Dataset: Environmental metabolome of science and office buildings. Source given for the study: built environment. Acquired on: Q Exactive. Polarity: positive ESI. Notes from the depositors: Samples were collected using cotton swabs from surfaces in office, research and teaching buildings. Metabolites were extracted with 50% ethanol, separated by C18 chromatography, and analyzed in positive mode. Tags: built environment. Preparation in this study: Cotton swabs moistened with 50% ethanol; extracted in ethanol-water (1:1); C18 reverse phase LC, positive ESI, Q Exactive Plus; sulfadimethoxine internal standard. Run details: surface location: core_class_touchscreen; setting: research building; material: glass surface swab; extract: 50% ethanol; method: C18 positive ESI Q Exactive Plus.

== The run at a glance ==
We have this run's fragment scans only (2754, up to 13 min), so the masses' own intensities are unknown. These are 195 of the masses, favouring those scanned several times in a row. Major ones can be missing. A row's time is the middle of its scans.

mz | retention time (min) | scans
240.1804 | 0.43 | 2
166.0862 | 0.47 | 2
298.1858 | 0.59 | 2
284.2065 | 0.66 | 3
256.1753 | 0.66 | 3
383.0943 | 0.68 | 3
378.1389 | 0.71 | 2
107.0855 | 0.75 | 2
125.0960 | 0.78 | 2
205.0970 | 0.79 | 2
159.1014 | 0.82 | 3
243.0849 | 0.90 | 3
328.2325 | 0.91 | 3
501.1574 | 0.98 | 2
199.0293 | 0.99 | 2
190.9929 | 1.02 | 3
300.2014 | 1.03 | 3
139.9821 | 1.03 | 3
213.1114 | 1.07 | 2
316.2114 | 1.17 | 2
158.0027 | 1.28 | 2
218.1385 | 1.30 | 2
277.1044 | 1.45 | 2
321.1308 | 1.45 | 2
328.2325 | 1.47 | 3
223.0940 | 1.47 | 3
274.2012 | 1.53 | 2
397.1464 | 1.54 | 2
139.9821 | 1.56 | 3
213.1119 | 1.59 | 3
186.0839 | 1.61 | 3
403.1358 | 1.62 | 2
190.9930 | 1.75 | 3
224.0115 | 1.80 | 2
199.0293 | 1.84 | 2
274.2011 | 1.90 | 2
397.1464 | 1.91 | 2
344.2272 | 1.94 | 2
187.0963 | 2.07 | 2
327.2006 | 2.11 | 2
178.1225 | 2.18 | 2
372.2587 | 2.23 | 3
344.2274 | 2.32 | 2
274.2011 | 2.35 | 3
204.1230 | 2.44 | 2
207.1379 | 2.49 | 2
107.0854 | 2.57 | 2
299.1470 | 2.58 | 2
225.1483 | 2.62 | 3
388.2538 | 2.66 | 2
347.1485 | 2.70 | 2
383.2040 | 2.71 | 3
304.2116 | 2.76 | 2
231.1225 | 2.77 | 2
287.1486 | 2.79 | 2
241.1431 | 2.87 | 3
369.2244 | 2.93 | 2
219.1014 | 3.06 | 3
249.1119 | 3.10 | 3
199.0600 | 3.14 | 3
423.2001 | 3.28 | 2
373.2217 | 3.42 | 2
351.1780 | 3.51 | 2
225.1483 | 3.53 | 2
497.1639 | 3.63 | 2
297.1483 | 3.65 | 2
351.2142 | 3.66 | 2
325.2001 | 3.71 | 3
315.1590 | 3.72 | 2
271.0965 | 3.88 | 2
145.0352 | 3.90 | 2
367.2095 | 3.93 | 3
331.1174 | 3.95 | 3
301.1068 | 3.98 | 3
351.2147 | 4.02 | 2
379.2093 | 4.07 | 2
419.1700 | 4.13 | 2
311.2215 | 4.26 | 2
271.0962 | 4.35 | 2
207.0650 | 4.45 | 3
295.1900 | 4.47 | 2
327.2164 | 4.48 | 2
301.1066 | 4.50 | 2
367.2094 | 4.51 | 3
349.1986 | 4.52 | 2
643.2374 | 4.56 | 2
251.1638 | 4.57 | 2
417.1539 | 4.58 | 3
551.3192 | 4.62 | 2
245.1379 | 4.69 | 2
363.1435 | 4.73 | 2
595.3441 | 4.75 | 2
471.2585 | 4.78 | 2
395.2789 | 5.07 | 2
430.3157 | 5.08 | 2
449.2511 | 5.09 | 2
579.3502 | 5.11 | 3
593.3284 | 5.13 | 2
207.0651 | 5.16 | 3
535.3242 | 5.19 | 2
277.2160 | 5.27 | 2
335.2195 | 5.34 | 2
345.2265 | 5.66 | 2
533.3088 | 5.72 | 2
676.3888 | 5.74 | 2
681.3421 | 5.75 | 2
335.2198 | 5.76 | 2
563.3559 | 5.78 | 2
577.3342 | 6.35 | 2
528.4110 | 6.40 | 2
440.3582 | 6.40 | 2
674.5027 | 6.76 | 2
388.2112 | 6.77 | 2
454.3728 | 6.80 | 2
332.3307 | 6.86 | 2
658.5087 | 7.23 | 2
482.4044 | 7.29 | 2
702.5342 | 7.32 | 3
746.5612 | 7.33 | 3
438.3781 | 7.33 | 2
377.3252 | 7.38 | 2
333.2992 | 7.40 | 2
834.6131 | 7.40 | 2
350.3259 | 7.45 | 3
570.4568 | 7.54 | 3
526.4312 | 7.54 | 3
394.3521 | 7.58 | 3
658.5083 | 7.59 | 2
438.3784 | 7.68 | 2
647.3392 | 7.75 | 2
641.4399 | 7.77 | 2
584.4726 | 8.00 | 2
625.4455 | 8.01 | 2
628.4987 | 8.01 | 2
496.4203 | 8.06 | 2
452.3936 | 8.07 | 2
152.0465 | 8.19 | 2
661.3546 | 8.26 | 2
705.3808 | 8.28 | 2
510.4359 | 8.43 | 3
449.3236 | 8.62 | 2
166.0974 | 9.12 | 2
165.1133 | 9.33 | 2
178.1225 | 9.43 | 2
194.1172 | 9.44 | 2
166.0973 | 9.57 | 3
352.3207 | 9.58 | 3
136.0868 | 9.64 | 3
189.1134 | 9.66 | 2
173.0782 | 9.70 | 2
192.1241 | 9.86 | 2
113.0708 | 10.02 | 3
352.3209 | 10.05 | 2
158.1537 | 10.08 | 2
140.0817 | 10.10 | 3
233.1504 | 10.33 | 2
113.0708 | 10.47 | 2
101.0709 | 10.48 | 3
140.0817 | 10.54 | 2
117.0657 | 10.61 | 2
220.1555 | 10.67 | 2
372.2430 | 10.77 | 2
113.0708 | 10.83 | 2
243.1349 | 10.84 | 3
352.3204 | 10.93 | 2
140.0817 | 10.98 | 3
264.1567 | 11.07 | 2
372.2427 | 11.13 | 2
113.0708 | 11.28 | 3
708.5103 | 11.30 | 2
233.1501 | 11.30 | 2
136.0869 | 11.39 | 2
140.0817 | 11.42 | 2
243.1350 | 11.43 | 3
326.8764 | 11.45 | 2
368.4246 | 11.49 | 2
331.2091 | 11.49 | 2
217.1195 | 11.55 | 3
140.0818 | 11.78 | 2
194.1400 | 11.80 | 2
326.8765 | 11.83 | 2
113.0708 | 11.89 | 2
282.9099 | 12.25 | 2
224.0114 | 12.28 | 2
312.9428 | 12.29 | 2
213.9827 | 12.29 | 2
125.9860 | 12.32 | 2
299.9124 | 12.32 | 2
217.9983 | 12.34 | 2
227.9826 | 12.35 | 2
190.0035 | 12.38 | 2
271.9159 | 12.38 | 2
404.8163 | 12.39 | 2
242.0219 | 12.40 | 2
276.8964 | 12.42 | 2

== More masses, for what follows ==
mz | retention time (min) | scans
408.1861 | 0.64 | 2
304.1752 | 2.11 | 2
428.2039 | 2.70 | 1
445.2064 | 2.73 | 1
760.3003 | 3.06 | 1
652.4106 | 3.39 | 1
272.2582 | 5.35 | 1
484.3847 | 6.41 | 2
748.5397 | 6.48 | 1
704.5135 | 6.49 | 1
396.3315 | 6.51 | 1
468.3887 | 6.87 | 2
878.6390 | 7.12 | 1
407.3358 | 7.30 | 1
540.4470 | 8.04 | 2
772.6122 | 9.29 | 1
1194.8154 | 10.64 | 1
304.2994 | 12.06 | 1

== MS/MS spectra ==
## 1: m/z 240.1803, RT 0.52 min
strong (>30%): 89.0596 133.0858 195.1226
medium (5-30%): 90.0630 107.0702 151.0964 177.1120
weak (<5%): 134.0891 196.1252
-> [M+NH4]+ of C10H22O5, probably 3,6,9,12-Tetraoxatetradecan-1-ol, CCOCCOCCOCCOCCO.
Annotated peaks: 89.0596: C4H9O2+; 107.0702: C4H11O3+ (piece *OCCOCCO); 151.0964: C6H15O4+ (piece *OCCOCCOCCO); 177.1120: C8H17O4+; 195.1226: C8H19O5+ loss of C2H7N
Chance of each structure for C10H22O5 [M+NH4]+: 3,6,9,12-Tetraoxatetradecan-1-ol, CCOCCOCCOCCOCCO: 73%; other: 27%

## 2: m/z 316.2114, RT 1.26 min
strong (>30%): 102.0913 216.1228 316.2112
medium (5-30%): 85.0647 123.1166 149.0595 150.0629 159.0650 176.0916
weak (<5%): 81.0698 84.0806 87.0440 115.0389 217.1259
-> [M+H]+ of C16H29NO5; best candidate, uncertain: COC(=O)CCC(=O)OCCN1C(C)(C)CC(O)CC1(C)C.
Annotated peaks: 81.0698: C6H9+; 84.0806: C5H10N+; 85.0647: C5H9O+; 87.0440: C4H7O2+; 102.0913: C5H12NO+; 115.0389: C5H7O3+; 123.1166: C9H15+; 149.0595: C9H9O2+; 159.0650: C7H11O4+; 176.0916: C7H14NO4+; 216.1228: C10H18NO4+; 316.2112: C16H30NO5+ precursor
Chance of each structure for C16H29NO5 [M+H]+: COC(=O)CCC(=O)OCCN1C(C)(C)CC(O)CC1(C)C: 63%; C=C(CC(=O)OC)OOCCN1C(C)(C)CC(O)CC1(C)C: 6%; COC(=O)CCC(=O)OCCN1C(C)(C)CCC(O)C1(C)C: 3%; other: 28%

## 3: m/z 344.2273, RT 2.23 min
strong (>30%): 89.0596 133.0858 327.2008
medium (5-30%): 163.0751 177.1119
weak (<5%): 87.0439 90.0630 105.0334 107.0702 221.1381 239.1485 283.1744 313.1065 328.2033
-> [M+NH4]+ of C14H30O8: heptaethylene glycol, OCCOCCOCCOCCOCCOCCOCCO. Likely class: Organooxygen compounds.
Annotated peaks: 89.0596: C4H9O2+ (piece *CCOCCO); 105.0334: C7H5O+; 133.0858: C6H13O3+ (piece *CCOCCOCCO); 163.0751: C10H11O2+; 177.1119: C8H17O4+ (piece *CCOCCOCCOCCO); 327.2008: C14H31O8+ loss of NH3
Chance of each structure for C14H30O8 [M+NH4]+: heptaethylene glycol, OCCOCCOCCOCCOCCOCCOCCO: 96%; other: 4%

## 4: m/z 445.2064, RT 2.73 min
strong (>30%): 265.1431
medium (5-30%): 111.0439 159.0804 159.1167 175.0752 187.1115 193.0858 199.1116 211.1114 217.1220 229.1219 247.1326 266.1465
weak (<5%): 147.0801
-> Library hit: CC(C=CC1(O)C2(C)COC1(C)CC(OC1OC(CO)C(O)C(O)C1O)C2)=CC(=O)O; C21H32O10; [M+H]+. Stereochemistry is not determined. Belongs to Lipids and lipid-like molecules / Prenol lipids.
Annotated peaks: 111.0439: C6H7O2+; 147.0801: C10H11O+; 159.0804: C11H11O+; 159.1167: C12H15+; 175.0752: C11H11O2+; 187.1115: C13H15O+; 193.0858: C11H13O3+; 199.1116: C14H15O+; 211.1114: C15H15O+; 217.1220: C14H17O2+; 229.1219: C15H17O2+; 247.1326: C15H19O3+; 265.1431: C15H21O4+

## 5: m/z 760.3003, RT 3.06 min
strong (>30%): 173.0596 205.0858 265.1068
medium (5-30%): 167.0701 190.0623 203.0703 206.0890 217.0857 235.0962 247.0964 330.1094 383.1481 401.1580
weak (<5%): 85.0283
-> Level 2: Eleutheroside E | C34H46O18 | [M+NH4]+ | COc1cc(C2OCC3C(c4cc(OC)c(OC5OC(CO)C(O)C(O)C5O)c(OC)c4)OCC23)cc(OC)c1OC1OC(CO)C(O)C(O)C1O Stereochemistry is not determined. Compound class: Lignan glycosides.
Annotated peaks: 85.0283: C4H5O2+; 167.0701: C9H11O3+; 173.0596: C11H9O2+; 190.0623: C11H10O3+•; 203.0703: C12H11O3+; 205.0858: C12H13O3+; 217.0857: C13H13O3+; 235.0962: C13H15O4+; 247.0964: C14H15O4+; 265.1068: C14H17O5+; 383.1481: C22H23O6+; 401.1580: C22H25O7+

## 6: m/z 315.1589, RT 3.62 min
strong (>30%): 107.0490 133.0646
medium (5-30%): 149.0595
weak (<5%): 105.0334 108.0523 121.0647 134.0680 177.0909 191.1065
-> Formula C19H22O4, ion [M+H]+. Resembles Platyphyllonol (O=C(CCc1ccc(O)cc1)CC(O)CCc1ccc(O)cc1) but not peak for peak; possibly an isomer. Belongs to Phenylpropanoids and polyketides > Diarylheptanoids.
Annotated peaks: 107.0490: C7H7O+; 121.0647: C8H9O+; 133.0646: C9H9O+

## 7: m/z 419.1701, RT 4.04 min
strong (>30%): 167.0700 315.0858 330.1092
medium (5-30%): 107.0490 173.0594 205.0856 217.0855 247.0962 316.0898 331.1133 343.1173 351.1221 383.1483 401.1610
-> Likely syringaresinol, COc1cc(C2OCC3C(c4cc(OC)c(O)c(OC)c4)OCC23)cc(OC)c1O or a close isomer (C22H26O8, [M+H]+).
Annotated peaks: 107.0490: C7H7O+; 167.0700: C9H11O3+; 173.0594: C11H9O2+; 205.0856: C12H13O3+; 217.0855: C13H13O3+; 247.0962: C14H15O4+; 315.0858: C17H15O6+; 330.1092: C18H18O6+•; 343.1173: C19H19O6+ loss of C3H8O2; 351.1221: C21H19O5+; 383.1483: C22H23O6+ loss of 2 H2O
Chance of each structure for C22H26O8 [M+H]+: syringaresinol, COc1cc(C2OCC3C(c4cc(OC)c(O)c(OC)c4)OCC23)cc(OC)c1O: 34%; other: 66%

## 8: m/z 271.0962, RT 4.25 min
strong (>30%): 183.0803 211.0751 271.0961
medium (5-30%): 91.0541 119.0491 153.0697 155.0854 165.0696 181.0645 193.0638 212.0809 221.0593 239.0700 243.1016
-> [M+H]+ of C16H14O4; a weak lead is COc1cc(C=Cc2ccc(O)c(C=O)c2)ccc1O or something close to it.
Annotated peaks: 91.0541: C7H7+; 119.0491: C8H7O+; 153.0697: C12H9+; 155.0854: C12H11+; 165.0696: C13H9+; 181.0645: C13H9O+ loss of C3H6O3; 183.0803: C13H11O+ loss of C3H4O3; 193.0638: C14H9O+ loss of C2H6O3; 211.0751: C14H11O2+ loss of C2H4O2; 221.0593: C15H9O2+; 239.0700: C15H11O3+ loss of CH4O; 243.1016: C15H15O3+ loss of CO; 271.0961: C16H15O4+ precursor
Chance of each structure for C16H14O4 [M+H]+: COc1cc(C=Cc2ccc(O)c(C=O)c2)ccc1O: 12%; COc1cc(C=Cc2ccc(O)cc2)cc(C=O)c1O (in silico): 5%; other: 83%

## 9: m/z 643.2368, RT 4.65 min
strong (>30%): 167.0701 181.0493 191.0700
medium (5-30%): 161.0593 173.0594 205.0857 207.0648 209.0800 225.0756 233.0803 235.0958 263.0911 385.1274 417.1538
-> [M+H]+ of HDPP-syringaresinol (C33H38O13); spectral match. COc1cc(C(=O)C(CO)Oc2c(OC)cc(C3OCC4C(c5cc(OC)c(O)c(OC)c5)OCC34)cc2OC)cc(OC)c1O A positional isomer or stereoisomer could give the same spectrum.
Annotated peaks: 161.0593: C10H9O2+; 167.0701: C9H11O3+; 173.0594: C11H9O2+; 181.0493: C9H9O4+ (piece *C(=O)c1cc(OC)c(O)c(OC)c1); 191.0700: C11H11O3+; 205.0857: C12H13O3+; 207.0648: C11H11O4+; 209.0800: C11H13O4+; 225.0756: C11H13O5+ (piece *C(CO)C(=O)c1cc(OC)c(O)c(OC)c1); 233.0803: C13H13O4+; 235.0958: C13H15O4+; 263.0911: C14H15O5+; 385.1274: C21H21O7+; 417.1538: C22H25O8+

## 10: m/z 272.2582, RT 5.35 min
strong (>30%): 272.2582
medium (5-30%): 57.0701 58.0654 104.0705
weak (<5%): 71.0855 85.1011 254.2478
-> Likely 2-(Dodecyldimethylammonio)acetate, CCCCCCCCCCCC[N+](C)(C)CC(=O)[O-] or a close isomer (C16H33NO2, [M+H]+). Likely class: Carboxylic acids and derivatives.
Annotated peaks: 57.0701: C4H9+; 58.0654: C3H8N+; 71.0855: C5H11+; 85.1011: C6H13+; 104.0705: C4H10NO2+; 254.2478: C16H32NO+ loss of H2O; 272.2582: C16H34NO2+ precursor

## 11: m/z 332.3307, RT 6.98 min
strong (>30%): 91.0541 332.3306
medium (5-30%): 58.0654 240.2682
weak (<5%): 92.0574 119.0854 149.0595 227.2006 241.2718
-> Likely Benzyl-dimethyl-tetradecylammonium, CCCCCCCCCCCCCC[N+](C)(C)Cc1ccccc1 or a close isomer (C23H42N, [M]+). Likely class: Benzene and substituted derivatives.
Annotated peaks: 58.0654: C3H8N+; 91.0541: C7H7+; 119.0854: C9H11+; 240.2682: C16H34N+ loss of C7H8; 332.3306: C23H42N+ precursor

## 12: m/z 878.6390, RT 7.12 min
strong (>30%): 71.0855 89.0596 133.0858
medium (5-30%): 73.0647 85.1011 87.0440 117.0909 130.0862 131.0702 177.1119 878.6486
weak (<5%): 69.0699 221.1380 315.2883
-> [M+NH4]+ of C43H88O16; a weak lead is CCCCCCCCCCCCCOCCOCCOCCOCCOCCOCCOCCOCCOCCOCCOCCOCCOCCOCCOCCO or something close to it.
Annotated peaks: 69.0699: C5H9+; 71.0855: C5H11+; 73.0647: C4H9O+; 85.1011: C6H13+; 87.0440: C4H7O2+; 89.0596: C4H9O2+; 117.0909: C6H13O2+; 131.0702: C6H11O3+; 133.0858: C6H13O3+; 177.1119: C8H17O4+; 221.1380: C10H21O5+; 315.2883: C19H39O3+; 878.6486: C43H92NO16+ precursor
Chance of each structure for C43H88O16 [M+NH4]+: CCCCCCCCCCCCCOCCOCCOCCOCCOCCOCCOCCOCCOCCOCCOCCOCCOCCOCCOCCO: 28%; CC(C)CCCCCCCCCCOCCOCCOCCOCCOCCOCCOCCOCCOCCOCCOCCOCCOCCOCCOCCO: 7%; other: 65%

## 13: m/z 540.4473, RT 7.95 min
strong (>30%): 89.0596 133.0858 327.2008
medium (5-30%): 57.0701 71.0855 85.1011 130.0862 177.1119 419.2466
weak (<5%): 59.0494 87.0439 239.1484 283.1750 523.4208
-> [M+NH4]+ of C28H58O8; a weak lead is CCCCCCCCCCCCCCOCCOCCOCCOCCOCCOCCOCCO or something close to it. Likely class: Organooxygen compounds.
Annotated peaks: 57.0701: C4H9+; 59.0494: C3H7O+; 71.0855: C5H11+; 85.1011: C6H13+; 87.0439: C4H7O2+; 327.2008: C14H31O8+; 523.4208: C28H59O8+ loss of NH3

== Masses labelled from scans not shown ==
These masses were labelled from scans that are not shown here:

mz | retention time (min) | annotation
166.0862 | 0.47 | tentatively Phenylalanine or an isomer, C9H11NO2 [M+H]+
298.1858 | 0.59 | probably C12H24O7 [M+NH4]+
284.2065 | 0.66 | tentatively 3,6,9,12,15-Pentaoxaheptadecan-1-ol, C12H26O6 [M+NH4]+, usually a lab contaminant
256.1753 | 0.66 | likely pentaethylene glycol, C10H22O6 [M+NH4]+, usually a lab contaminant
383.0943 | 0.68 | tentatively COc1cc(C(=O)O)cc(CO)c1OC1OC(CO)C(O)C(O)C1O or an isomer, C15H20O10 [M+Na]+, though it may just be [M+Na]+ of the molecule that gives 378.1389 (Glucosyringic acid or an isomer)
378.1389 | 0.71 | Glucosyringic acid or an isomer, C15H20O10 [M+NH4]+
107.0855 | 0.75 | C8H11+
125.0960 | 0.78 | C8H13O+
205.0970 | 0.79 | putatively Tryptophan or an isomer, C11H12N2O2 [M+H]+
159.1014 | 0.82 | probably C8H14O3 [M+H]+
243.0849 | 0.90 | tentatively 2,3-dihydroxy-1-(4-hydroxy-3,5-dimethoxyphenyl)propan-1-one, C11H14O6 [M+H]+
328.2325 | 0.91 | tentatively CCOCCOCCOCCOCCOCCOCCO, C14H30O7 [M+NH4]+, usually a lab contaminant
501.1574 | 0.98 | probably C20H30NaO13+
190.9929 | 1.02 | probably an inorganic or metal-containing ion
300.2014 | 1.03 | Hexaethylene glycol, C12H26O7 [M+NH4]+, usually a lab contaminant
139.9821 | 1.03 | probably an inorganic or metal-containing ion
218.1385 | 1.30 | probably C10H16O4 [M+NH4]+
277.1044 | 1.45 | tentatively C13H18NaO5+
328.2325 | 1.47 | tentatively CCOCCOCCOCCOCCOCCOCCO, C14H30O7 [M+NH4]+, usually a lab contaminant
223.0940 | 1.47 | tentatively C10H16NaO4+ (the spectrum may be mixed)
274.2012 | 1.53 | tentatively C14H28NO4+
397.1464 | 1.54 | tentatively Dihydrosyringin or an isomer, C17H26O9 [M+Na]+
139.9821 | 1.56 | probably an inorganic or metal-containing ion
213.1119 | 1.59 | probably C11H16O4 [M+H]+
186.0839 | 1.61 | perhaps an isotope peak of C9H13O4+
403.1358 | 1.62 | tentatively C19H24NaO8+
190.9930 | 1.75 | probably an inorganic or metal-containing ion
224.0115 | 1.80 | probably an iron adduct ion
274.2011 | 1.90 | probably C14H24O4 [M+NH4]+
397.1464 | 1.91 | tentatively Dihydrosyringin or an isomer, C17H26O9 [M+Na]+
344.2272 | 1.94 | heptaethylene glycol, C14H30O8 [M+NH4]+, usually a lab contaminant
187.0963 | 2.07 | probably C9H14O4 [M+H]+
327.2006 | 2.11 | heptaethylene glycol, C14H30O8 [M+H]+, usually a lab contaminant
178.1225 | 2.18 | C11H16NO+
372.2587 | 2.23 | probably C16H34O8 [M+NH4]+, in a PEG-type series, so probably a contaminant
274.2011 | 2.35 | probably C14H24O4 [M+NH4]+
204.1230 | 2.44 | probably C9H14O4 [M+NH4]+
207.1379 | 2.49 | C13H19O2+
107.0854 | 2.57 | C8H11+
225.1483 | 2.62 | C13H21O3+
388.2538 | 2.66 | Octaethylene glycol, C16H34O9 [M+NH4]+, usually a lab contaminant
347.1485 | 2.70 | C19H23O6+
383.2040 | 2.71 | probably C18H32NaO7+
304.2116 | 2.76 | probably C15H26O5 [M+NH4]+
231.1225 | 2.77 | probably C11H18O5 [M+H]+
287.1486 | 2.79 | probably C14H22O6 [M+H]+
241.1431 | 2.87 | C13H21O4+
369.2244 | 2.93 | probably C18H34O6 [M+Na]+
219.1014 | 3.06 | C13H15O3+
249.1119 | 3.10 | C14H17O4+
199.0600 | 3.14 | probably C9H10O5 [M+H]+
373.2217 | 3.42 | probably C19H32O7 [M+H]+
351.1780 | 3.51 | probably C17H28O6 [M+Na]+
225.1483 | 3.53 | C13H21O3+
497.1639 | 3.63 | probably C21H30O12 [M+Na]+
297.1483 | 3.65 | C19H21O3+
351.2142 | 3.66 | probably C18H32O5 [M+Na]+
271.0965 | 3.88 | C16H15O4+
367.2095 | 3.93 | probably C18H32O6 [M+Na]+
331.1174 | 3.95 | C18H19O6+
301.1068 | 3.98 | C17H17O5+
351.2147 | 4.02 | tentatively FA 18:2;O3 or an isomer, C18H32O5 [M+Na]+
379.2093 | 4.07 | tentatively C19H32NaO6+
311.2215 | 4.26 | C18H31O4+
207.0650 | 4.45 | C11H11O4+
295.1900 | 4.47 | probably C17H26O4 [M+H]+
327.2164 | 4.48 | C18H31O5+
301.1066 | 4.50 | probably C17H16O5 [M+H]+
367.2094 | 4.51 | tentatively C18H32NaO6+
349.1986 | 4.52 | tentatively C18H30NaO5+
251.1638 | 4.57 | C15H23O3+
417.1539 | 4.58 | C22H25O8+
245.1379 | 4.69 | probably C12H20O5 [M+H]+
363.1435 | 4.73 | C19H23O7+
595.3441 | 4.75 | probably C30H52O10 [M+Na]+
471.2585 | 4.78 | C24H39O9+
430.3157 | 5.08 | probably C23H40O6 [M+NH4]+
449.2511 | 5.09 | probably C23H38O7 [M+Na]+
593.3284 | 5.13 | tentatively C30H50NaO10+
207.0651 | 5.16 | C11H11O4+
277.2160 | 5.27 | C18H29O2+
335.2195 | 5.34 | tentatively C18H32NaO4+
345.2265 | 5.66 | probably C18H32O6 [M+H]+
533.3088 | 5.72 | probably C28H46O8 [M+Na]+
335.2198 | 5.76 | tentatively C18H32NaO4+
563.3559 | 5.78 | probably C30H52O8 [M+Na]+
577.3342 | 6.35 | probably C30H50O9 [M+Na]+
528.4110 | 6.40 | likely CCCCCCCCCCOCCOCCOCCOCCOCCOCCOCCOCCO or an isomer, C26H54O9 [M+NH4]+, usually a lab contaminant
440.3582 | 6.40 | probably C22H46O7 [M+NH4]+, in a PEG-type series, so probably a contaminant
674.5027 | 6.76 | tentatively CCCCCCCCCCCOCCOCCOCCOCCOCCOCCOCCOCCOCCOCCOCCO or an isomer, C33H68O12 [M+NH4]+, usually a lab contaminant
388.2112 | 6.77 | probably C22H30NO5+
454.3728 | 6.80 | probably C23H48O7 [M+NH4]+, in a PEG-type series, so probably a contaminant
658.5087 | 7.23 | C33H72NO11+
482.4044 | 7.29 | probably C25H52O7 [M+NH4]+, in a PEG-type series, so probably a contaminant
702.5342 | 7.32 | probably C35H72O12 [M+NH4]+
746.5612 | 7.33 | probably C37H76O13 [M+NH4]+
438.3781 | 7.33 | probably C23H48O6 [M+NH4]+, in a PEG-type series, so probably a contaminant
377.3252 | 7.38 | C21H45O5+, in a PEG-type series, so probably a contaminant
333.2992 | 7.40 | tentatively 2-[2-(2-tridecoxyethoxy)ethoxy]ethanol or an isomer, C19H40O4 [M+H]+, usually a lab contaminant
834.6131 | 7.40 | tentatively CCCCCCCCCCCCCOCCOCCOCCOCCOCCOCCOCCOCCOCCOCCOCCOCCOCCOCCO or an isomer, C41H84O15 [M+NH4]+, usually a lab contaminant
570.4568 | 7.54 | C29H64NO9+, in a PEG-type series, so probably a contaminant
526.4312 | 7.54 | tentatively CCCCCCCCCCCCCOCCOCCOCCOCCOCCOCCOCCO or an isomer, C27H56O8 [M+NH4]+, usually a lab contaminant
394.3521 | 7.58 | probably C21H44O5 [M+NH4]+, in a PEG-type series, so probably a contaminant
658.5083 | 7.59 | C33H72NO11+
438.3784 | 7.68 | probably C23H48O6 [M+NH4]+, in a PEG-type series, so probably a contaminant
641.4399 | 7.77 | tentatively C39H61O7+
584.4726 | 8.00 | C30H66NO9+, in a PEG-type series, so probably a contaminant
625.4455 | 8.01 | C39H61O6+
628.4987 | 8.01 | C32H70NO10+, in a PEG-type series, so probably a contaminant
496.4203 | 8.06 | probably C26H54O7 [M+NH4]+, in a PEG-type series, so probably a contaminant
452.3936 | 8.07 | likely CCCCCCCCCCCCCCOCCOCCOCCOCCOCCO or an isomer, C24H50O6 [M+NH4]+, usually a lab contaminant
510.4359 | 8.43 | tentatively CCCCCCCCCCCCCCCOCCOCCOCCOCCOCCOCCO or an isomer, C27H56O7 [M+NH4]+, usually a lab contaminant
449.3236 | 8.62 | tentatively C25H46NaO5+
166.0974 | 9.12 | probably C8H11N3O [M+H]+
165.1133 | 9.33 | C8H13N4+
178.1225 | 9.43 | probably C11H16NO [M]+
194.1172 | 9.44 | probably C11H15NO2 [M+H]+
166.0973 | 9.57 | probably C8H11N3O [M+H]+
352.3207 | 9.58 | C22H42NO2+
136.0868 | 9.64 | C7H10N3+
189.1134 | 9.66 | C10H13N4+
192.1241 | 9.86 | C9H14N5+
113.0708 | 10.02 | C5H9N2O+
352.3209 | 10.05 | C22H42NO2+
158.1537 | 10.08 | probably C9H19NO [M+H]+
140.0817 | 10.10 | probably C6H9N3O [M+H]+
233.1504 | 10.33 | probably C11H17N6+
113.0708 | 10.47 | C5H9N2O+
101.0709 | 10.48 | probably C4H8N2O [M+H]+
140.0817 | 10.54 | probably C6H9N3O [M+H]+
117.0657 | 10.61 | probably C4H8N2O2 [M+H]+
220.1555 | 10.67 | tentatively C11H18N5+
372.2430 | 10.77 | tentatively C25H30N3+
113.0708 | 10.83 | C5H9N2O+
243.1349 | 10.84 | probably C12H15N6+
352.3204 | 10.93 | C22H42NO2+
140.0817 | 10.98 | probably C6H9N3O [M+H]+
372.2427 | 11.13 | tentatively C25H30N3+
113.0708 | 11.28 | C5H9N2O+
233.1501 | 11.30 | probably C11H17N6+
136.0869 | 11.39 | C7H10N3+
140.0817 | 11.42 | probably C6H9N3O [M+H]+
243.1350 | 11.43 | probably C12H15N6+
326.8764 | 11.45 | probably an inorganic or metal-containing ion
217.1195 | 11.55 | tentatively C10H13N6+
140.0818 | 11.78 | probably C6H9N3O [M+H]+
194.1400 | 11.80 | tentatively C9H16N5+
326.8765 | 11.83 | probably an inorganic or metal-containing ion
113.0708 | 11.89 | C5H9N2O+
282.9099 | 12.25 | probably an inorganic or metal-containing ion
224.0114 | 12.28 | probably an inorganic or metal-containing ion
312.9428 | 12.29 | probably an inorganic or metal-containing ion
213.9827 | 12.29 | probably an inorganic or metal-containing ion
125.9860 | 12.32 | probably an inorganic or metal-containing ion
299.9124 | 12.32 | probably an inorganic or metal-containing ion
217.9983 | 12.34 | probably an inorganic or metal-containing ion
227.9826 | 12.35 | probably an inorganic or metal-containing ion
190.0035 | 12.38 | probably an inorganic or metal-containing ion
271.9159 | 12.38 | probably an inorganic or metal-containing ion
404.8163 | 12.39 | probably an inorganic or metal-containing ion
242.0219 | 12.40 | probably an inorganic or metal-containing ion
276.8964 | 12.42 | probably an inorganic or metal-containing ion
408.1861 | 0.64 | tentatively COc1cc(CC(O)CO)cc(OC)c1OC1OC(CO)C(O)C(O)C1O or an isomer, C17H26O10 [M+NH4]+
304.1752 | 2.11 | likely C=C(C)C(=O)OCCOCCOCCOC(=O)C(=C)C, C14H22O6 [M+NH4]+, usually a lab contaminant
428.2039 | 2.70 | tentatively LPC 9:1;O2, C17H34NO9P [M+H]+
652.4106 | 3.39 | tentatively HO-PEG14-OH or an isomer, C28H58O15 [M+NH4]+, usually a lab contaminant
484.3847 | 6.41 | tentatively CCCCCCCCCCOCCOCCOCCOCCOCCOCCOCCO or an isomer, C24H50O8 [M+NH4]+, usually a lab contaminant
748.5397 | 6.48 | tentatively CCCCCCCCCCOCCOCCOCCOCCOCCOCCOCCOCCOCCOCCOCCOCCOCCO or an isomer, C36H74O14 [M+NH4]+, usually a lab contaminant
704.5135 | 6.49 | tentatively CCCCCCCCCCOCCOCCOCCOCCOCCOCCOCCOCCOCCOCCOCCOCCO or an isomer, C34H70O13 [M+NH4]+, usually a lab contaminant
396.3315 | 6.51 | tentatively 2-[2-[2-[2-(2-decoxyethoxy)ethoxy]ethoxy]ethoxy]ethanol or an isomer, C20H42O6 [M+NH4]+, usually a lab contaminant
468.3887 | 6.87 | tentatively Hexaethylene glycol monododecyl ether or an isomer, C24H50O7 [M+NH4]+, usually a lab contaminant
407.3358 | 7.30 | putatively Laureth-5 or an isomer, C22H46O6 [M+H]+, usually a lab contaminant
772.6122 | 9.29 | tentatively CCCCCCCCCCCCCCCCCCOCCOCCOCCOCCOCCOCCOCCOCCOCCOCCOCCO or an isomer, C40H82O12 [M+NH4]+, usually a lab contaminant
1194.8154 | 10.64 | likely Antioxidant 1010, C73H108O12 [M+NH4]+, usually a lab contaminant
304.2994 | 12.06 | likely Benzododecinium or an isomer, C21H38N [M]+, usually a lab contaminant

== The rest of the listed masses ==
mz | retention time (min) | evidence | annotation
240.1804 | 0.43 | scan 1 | likely 3,6,9,12-Tetraoxatetradecan-1-ol, C10H22O5 [M+NH4]+, usually a lab contaminant
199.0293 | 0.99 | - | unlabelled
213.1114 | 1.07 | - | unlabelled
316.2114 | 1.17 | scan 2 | tentatively COC(=O)CCC(=O)OCCN1C(C)(C)CC(O)CC1(C)C, C16H29NO5 [M+H]+, usually a lab contaminant
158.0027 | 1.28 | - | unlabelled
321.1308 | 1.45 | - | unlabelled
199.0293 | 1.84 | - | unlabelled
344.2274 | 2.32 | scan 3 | heptaethylene glycol, C14H30O8 [M+NH4]+, usually a lab contaminant
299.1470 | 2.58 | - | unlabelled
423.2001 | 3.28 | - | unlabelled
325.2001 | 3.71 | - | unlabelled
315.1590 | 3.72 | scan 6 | tentatively Platyphyllonol or an isomer, C19H22O4 [M+H]+
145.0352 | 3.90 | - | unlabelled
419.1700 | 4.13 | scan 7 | likely syringaresinol or an isomer, C22H26O8 [M+H]+
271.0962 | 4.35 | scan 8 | tentatively COc1cc(C=Cc2ccc(O)c(C=O)c2)ccc1O or an isomer, C16H14O4 [M+H]+
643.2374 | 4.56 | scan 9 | putatively HDPP-syringaresinol, C33H38O13 [M+H]+
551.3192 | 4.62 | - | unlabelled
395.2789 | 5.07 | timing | probably [M+H-H2O]+ of the molecule that gives 430.3157 (C23H40O6)
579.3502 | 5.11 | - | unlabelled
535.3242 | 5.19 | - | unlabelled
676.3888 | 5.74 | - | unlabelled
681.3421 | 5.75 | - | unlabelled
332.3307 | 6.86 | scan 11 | likely Benzyl-dimethyl-tetradecylammonium or an isomer, C23H42N [M]+, usually a lab contaminant
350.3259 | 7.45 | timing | probably [M+NH4]+ of the molecule that gives 333.2992 (tentatively 2-[2-(2-tridecoxyethoxy)ethoxy]ethanol or an isomer), usually a lab contaminant
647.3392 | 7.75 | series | likely a PEG-type polymer or detergent, one of a series with steps of C2H4O
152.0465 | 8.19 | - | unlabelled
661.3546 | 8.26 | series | likely a PEG-type polymer or detergent, one of a series with steps of C2H4O
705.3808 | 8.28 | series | likely a PEG-type polymer or detergent, one of a series with steps of C2H4O
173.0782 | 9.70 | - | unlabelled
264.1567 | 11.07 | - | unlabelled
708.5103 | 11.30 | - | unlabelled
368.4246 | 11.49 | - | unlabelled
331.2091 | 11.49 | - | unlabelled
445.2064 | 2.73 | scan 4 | putatively CC(C=CC1(O)C2(C)COC1(C)CC(OC1OC(CO)C(O)C(O)C1O)C2)=CC(=O)O or an isomer, C21H32O10 [M+H]+
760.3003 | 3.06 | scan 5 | putatively Eleutheroside E or an isomer, C34H46O18 [M+NH4]+
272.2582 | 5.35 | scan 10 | likely 2-(Dodecyldimethylammonio)acetate or an isomer, C16H33NO2 [M+H]+, usually a lab contaminant
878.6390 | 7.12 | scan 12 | tentatively CCCCCCCCCCCCCOCCOCCOCCOCCOCCOCCOCCOCCOCCOCCOCCOCCOCCOCCOCCO or an isomer, C43H88O16 [M+NH4]+, usually a lab contaminant
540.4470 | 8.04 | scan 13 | tentatively CCCCCCCCCCCCCCOCCOCCOCCOCCOCCOCCOCCO or an isomer, C28H58O8 [M+NH4]+, usually a lab contaminant

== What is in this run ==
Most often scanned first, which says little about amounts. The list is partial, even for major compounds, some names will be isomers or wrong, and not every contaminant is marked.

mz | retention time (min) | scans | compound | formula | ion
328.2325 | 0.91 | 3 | tentatively CCOCCOCCOCCOCCOCCOCCO, usually a lab contaminant | C14H30O7 | [M+NH4]+
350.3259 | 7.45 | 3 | tentatively 2-[2-(2-tridecoxyethoxy)ethoxy]ethanol or an isomer, usually a lab contaminant | C19H40O4 | probably [M+NH4]+
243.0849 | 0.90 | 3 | tentatively 2,3-dihydroxy-1-(4-hydroxy-3,5-dimethoxyphenyl)propan-1-one | C11H14O6 | [M+H]+
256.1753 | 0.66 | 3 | likely pentaethylene glycol, usually a lab contaminant | C10H22O6 | [M+NH4]+
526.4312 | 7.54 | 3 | tentatively CCCCCCCCCCCCCOCCOCCOCCOCCOCCOCCOCCO or an isomer, usually a lab contaminant | C27H56O8 | [M+NH4]+
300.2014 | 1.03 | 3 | Hexaethylene glycol, usually a lab contaminant | C12H26O7 | [M+NH4]+
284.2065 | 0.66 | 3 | tentatively 3,6,9,12,15-Pentaoxaheptadecan-1-ol, usually a lab contaminant | C12H26O6 | [M+NH4]+
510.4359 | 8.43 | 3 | tentatively CCCCCCCCCCCCCCCOCCOCCOCCOCCOCCOCCO or an isomer, usually a lab contaminant | C27H56O7 | [M+NH4]+
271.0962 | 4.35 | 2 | tentatively COc1cc(C=Cc2ccc(O)c(C=O)c2)ccc1O or an isomer | C16H14O4 | [M+H]+
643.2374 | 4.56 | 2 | putatively HDPP-syringaresinol | C33H38O13 | [M+H]+
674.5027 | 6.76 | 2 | tentatively CCCCCCCCCCCOCCOCCOCCOCCOCCOCCOCCOCCOCCOCCOCCO or an isomer, usually a lab contaminant | C33H68O12 | [M+NH4]+
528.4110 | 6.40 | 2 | likely CCCCCCCCCCOCCOCCOCCOCCOCCOCCOCCOCCO or an isomer, usually a lab contaminant | C26H54O9 | [M+NH4]+
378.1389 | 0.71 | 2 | Glucosyringic acid or an isomer | C15H20O10 | [M+NH4]+
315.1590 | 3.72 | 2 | tentatively Platyphyllonol or an isomer | C19H22O4 | [M+H]+
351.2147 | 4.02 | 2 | tentatively FA 18:2;O3 or an isomer | C18H32O5 | [M+Na]+
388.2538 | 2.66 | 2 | Octaethylene glycol, usually a lab contaminant | C16H34O9 | [M+NH4]+
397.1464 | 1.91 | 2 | tentatively Dihydrosyringin or an isomer | C17H26O9 | [M+Na]+
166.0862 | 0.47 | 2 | tentatively Phenylalanine or an isomer | C9H11NO2 | [M+H]+
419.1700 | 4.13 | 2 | likely syringaresinol or an isomer | C22H26O8 | [M+H]+
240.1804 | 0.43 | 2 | likely 3,6,9,12-Tetraoxatetradecan-1-ol, usually a lab contaminant | C10H22O5 | [M+NH4]+
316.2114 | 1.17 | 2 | tentatively COC(=O)CCC(=O)OCCN1C(C)(C)CC(O)CC1(C)C, usually a lab contaminant | C16H29NO5 | [M+H]+
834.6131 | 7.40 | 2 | tentatively CCCCCCCCCCCCCOCCOCCOCCOCCOCCOCCOCCOCCOCCOCCOCCOCCOCCOCCO or an isomer, usually a lab contaminant | C41H84O15 | [M+NH4]+
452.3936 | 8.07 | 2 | likely CCCCCCCCCCCCCCOCCOCCOCCOCCOCCO or an isomer, usually a lab contaminant | C24H50O6 | [M+NH4]+
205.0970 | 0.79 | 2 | putatively Tryptophan or an isomer | C11H12N2O2 | [M+H]+
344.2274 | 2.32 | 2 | heptaethylene glycol, usually a lab contaminant | C14H30O8 | [M+NH4]+
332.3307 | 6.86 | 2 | likely Benzyl-dimethyl-tetradecylammonium or an isomer, usually a lab contaminant | C23H42N | [M]+
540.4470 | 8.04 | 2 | tentatively CCCCCCCCCCCCCCOCCOCCOCCOCCOCCOCCOCCO or an isomer, usually a lab contaminant | C28H58O8 | [M+NH4]+
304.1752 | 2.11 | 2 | likely C=C(C)C(=O)OCCOCCOCCOC(=O)C(=C)C, usually a lab contaminant | C14H22O6 | [M+NH4]+
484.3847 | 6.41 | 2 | tentatively CCCCCCCCCCOCCOCCOCCOCCOCCOCCOCCO or an isomer, usually a lab contaminant | C24H50O8 | [M+NH4]+
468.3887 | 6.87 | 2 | tentatively Hexaethylene glycol monododecyl ether or an isomer, usually a lab contaminant | C24H50O7 | [M+NH4]+
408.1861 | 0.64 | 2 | tentatively COc1cc(CC(O)CO)cc(OC)c1OC1OC(CO)C(O)C(O)C1O or an isomer | C17H26O10 | [M+NH4]+
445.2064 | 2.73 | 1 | putatively CC(C=CC1(O)C2(C)COC1(C)CC(OC1OC(CO)C(O)C(O)C1O)C2)=CC(=O)O or an isomer | C21H32O10 | [M+H]+
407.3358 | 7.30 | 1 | putatively Laureth-5 or an isomer, usually a lab contaminant | C22H46O6 | [M+H]+
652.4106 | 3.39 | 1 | tentatively HO-PEG14-OH or an isomer, usually a lab contaminant | C28H58O15 | [M+NH4]+
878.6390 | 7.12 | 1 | tentatively CCCCCCCCCCCCCOCCOCCOCCOCCOCCOCCOCCOCCOCCOCCOCCOCCOCCOCCOCCO or an isomer, usually a lab contaminant | C43H88O16 | [M+NH4]+
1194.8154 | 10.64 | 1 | likely Antioxidant 1010, usually a lab contaminant | C73H108O12 | [M+NH4]+
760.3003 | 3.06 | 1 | putatively Eleutheroside E or an isomer | C34H46O18 | [M+NH4]+
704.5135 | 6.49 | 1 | tentatively CCCCCCCCCCOCCOCCOCCOCCOCCOCCOCCOCCOCCOCCOCCOCCO or an isomer, usually a lab contaminant | C34H70O13 | [M+NH4]+
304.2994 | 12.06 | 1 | likely Benzododecinium or an isomer, usually a lab contaminant | C21H38N | [M]+
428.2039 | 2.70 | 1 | tentatively LPC 9:1;O2 | C17H34NO9P | [M+H]+
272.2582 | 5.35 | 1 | likely 2-(Dodecyldimethylammonio)acetate or an isomer, usually a lab contaminant | C16H33NO2 | [M+H]+
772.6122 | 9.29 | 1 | tentatively CCCCCCCCCCCCCCCCCCOCCOCCOCCOCCOCCOCCOCCOCCOCCOCCOCCO or an isomer, usually a lab contaminant | C40H82O12 | [M+NH4]+
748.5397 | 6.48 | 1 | tentatively CCCCCCCCCCOCCOCCOCCOCCOCCOCCOCCOCCOCCOCCOCCOCCOCCO or an isomer, usually a lab contaminant | C36H74O14 | [M+NH4]+
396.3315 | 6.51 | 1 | tentatively 2-[2-[2-[2-(2-decoxyethoxy)ethoxy]ethoxy]ethoxy]ethanol or an isomer, usually a lab contaminant | C20H42O6 | [M+NH4]+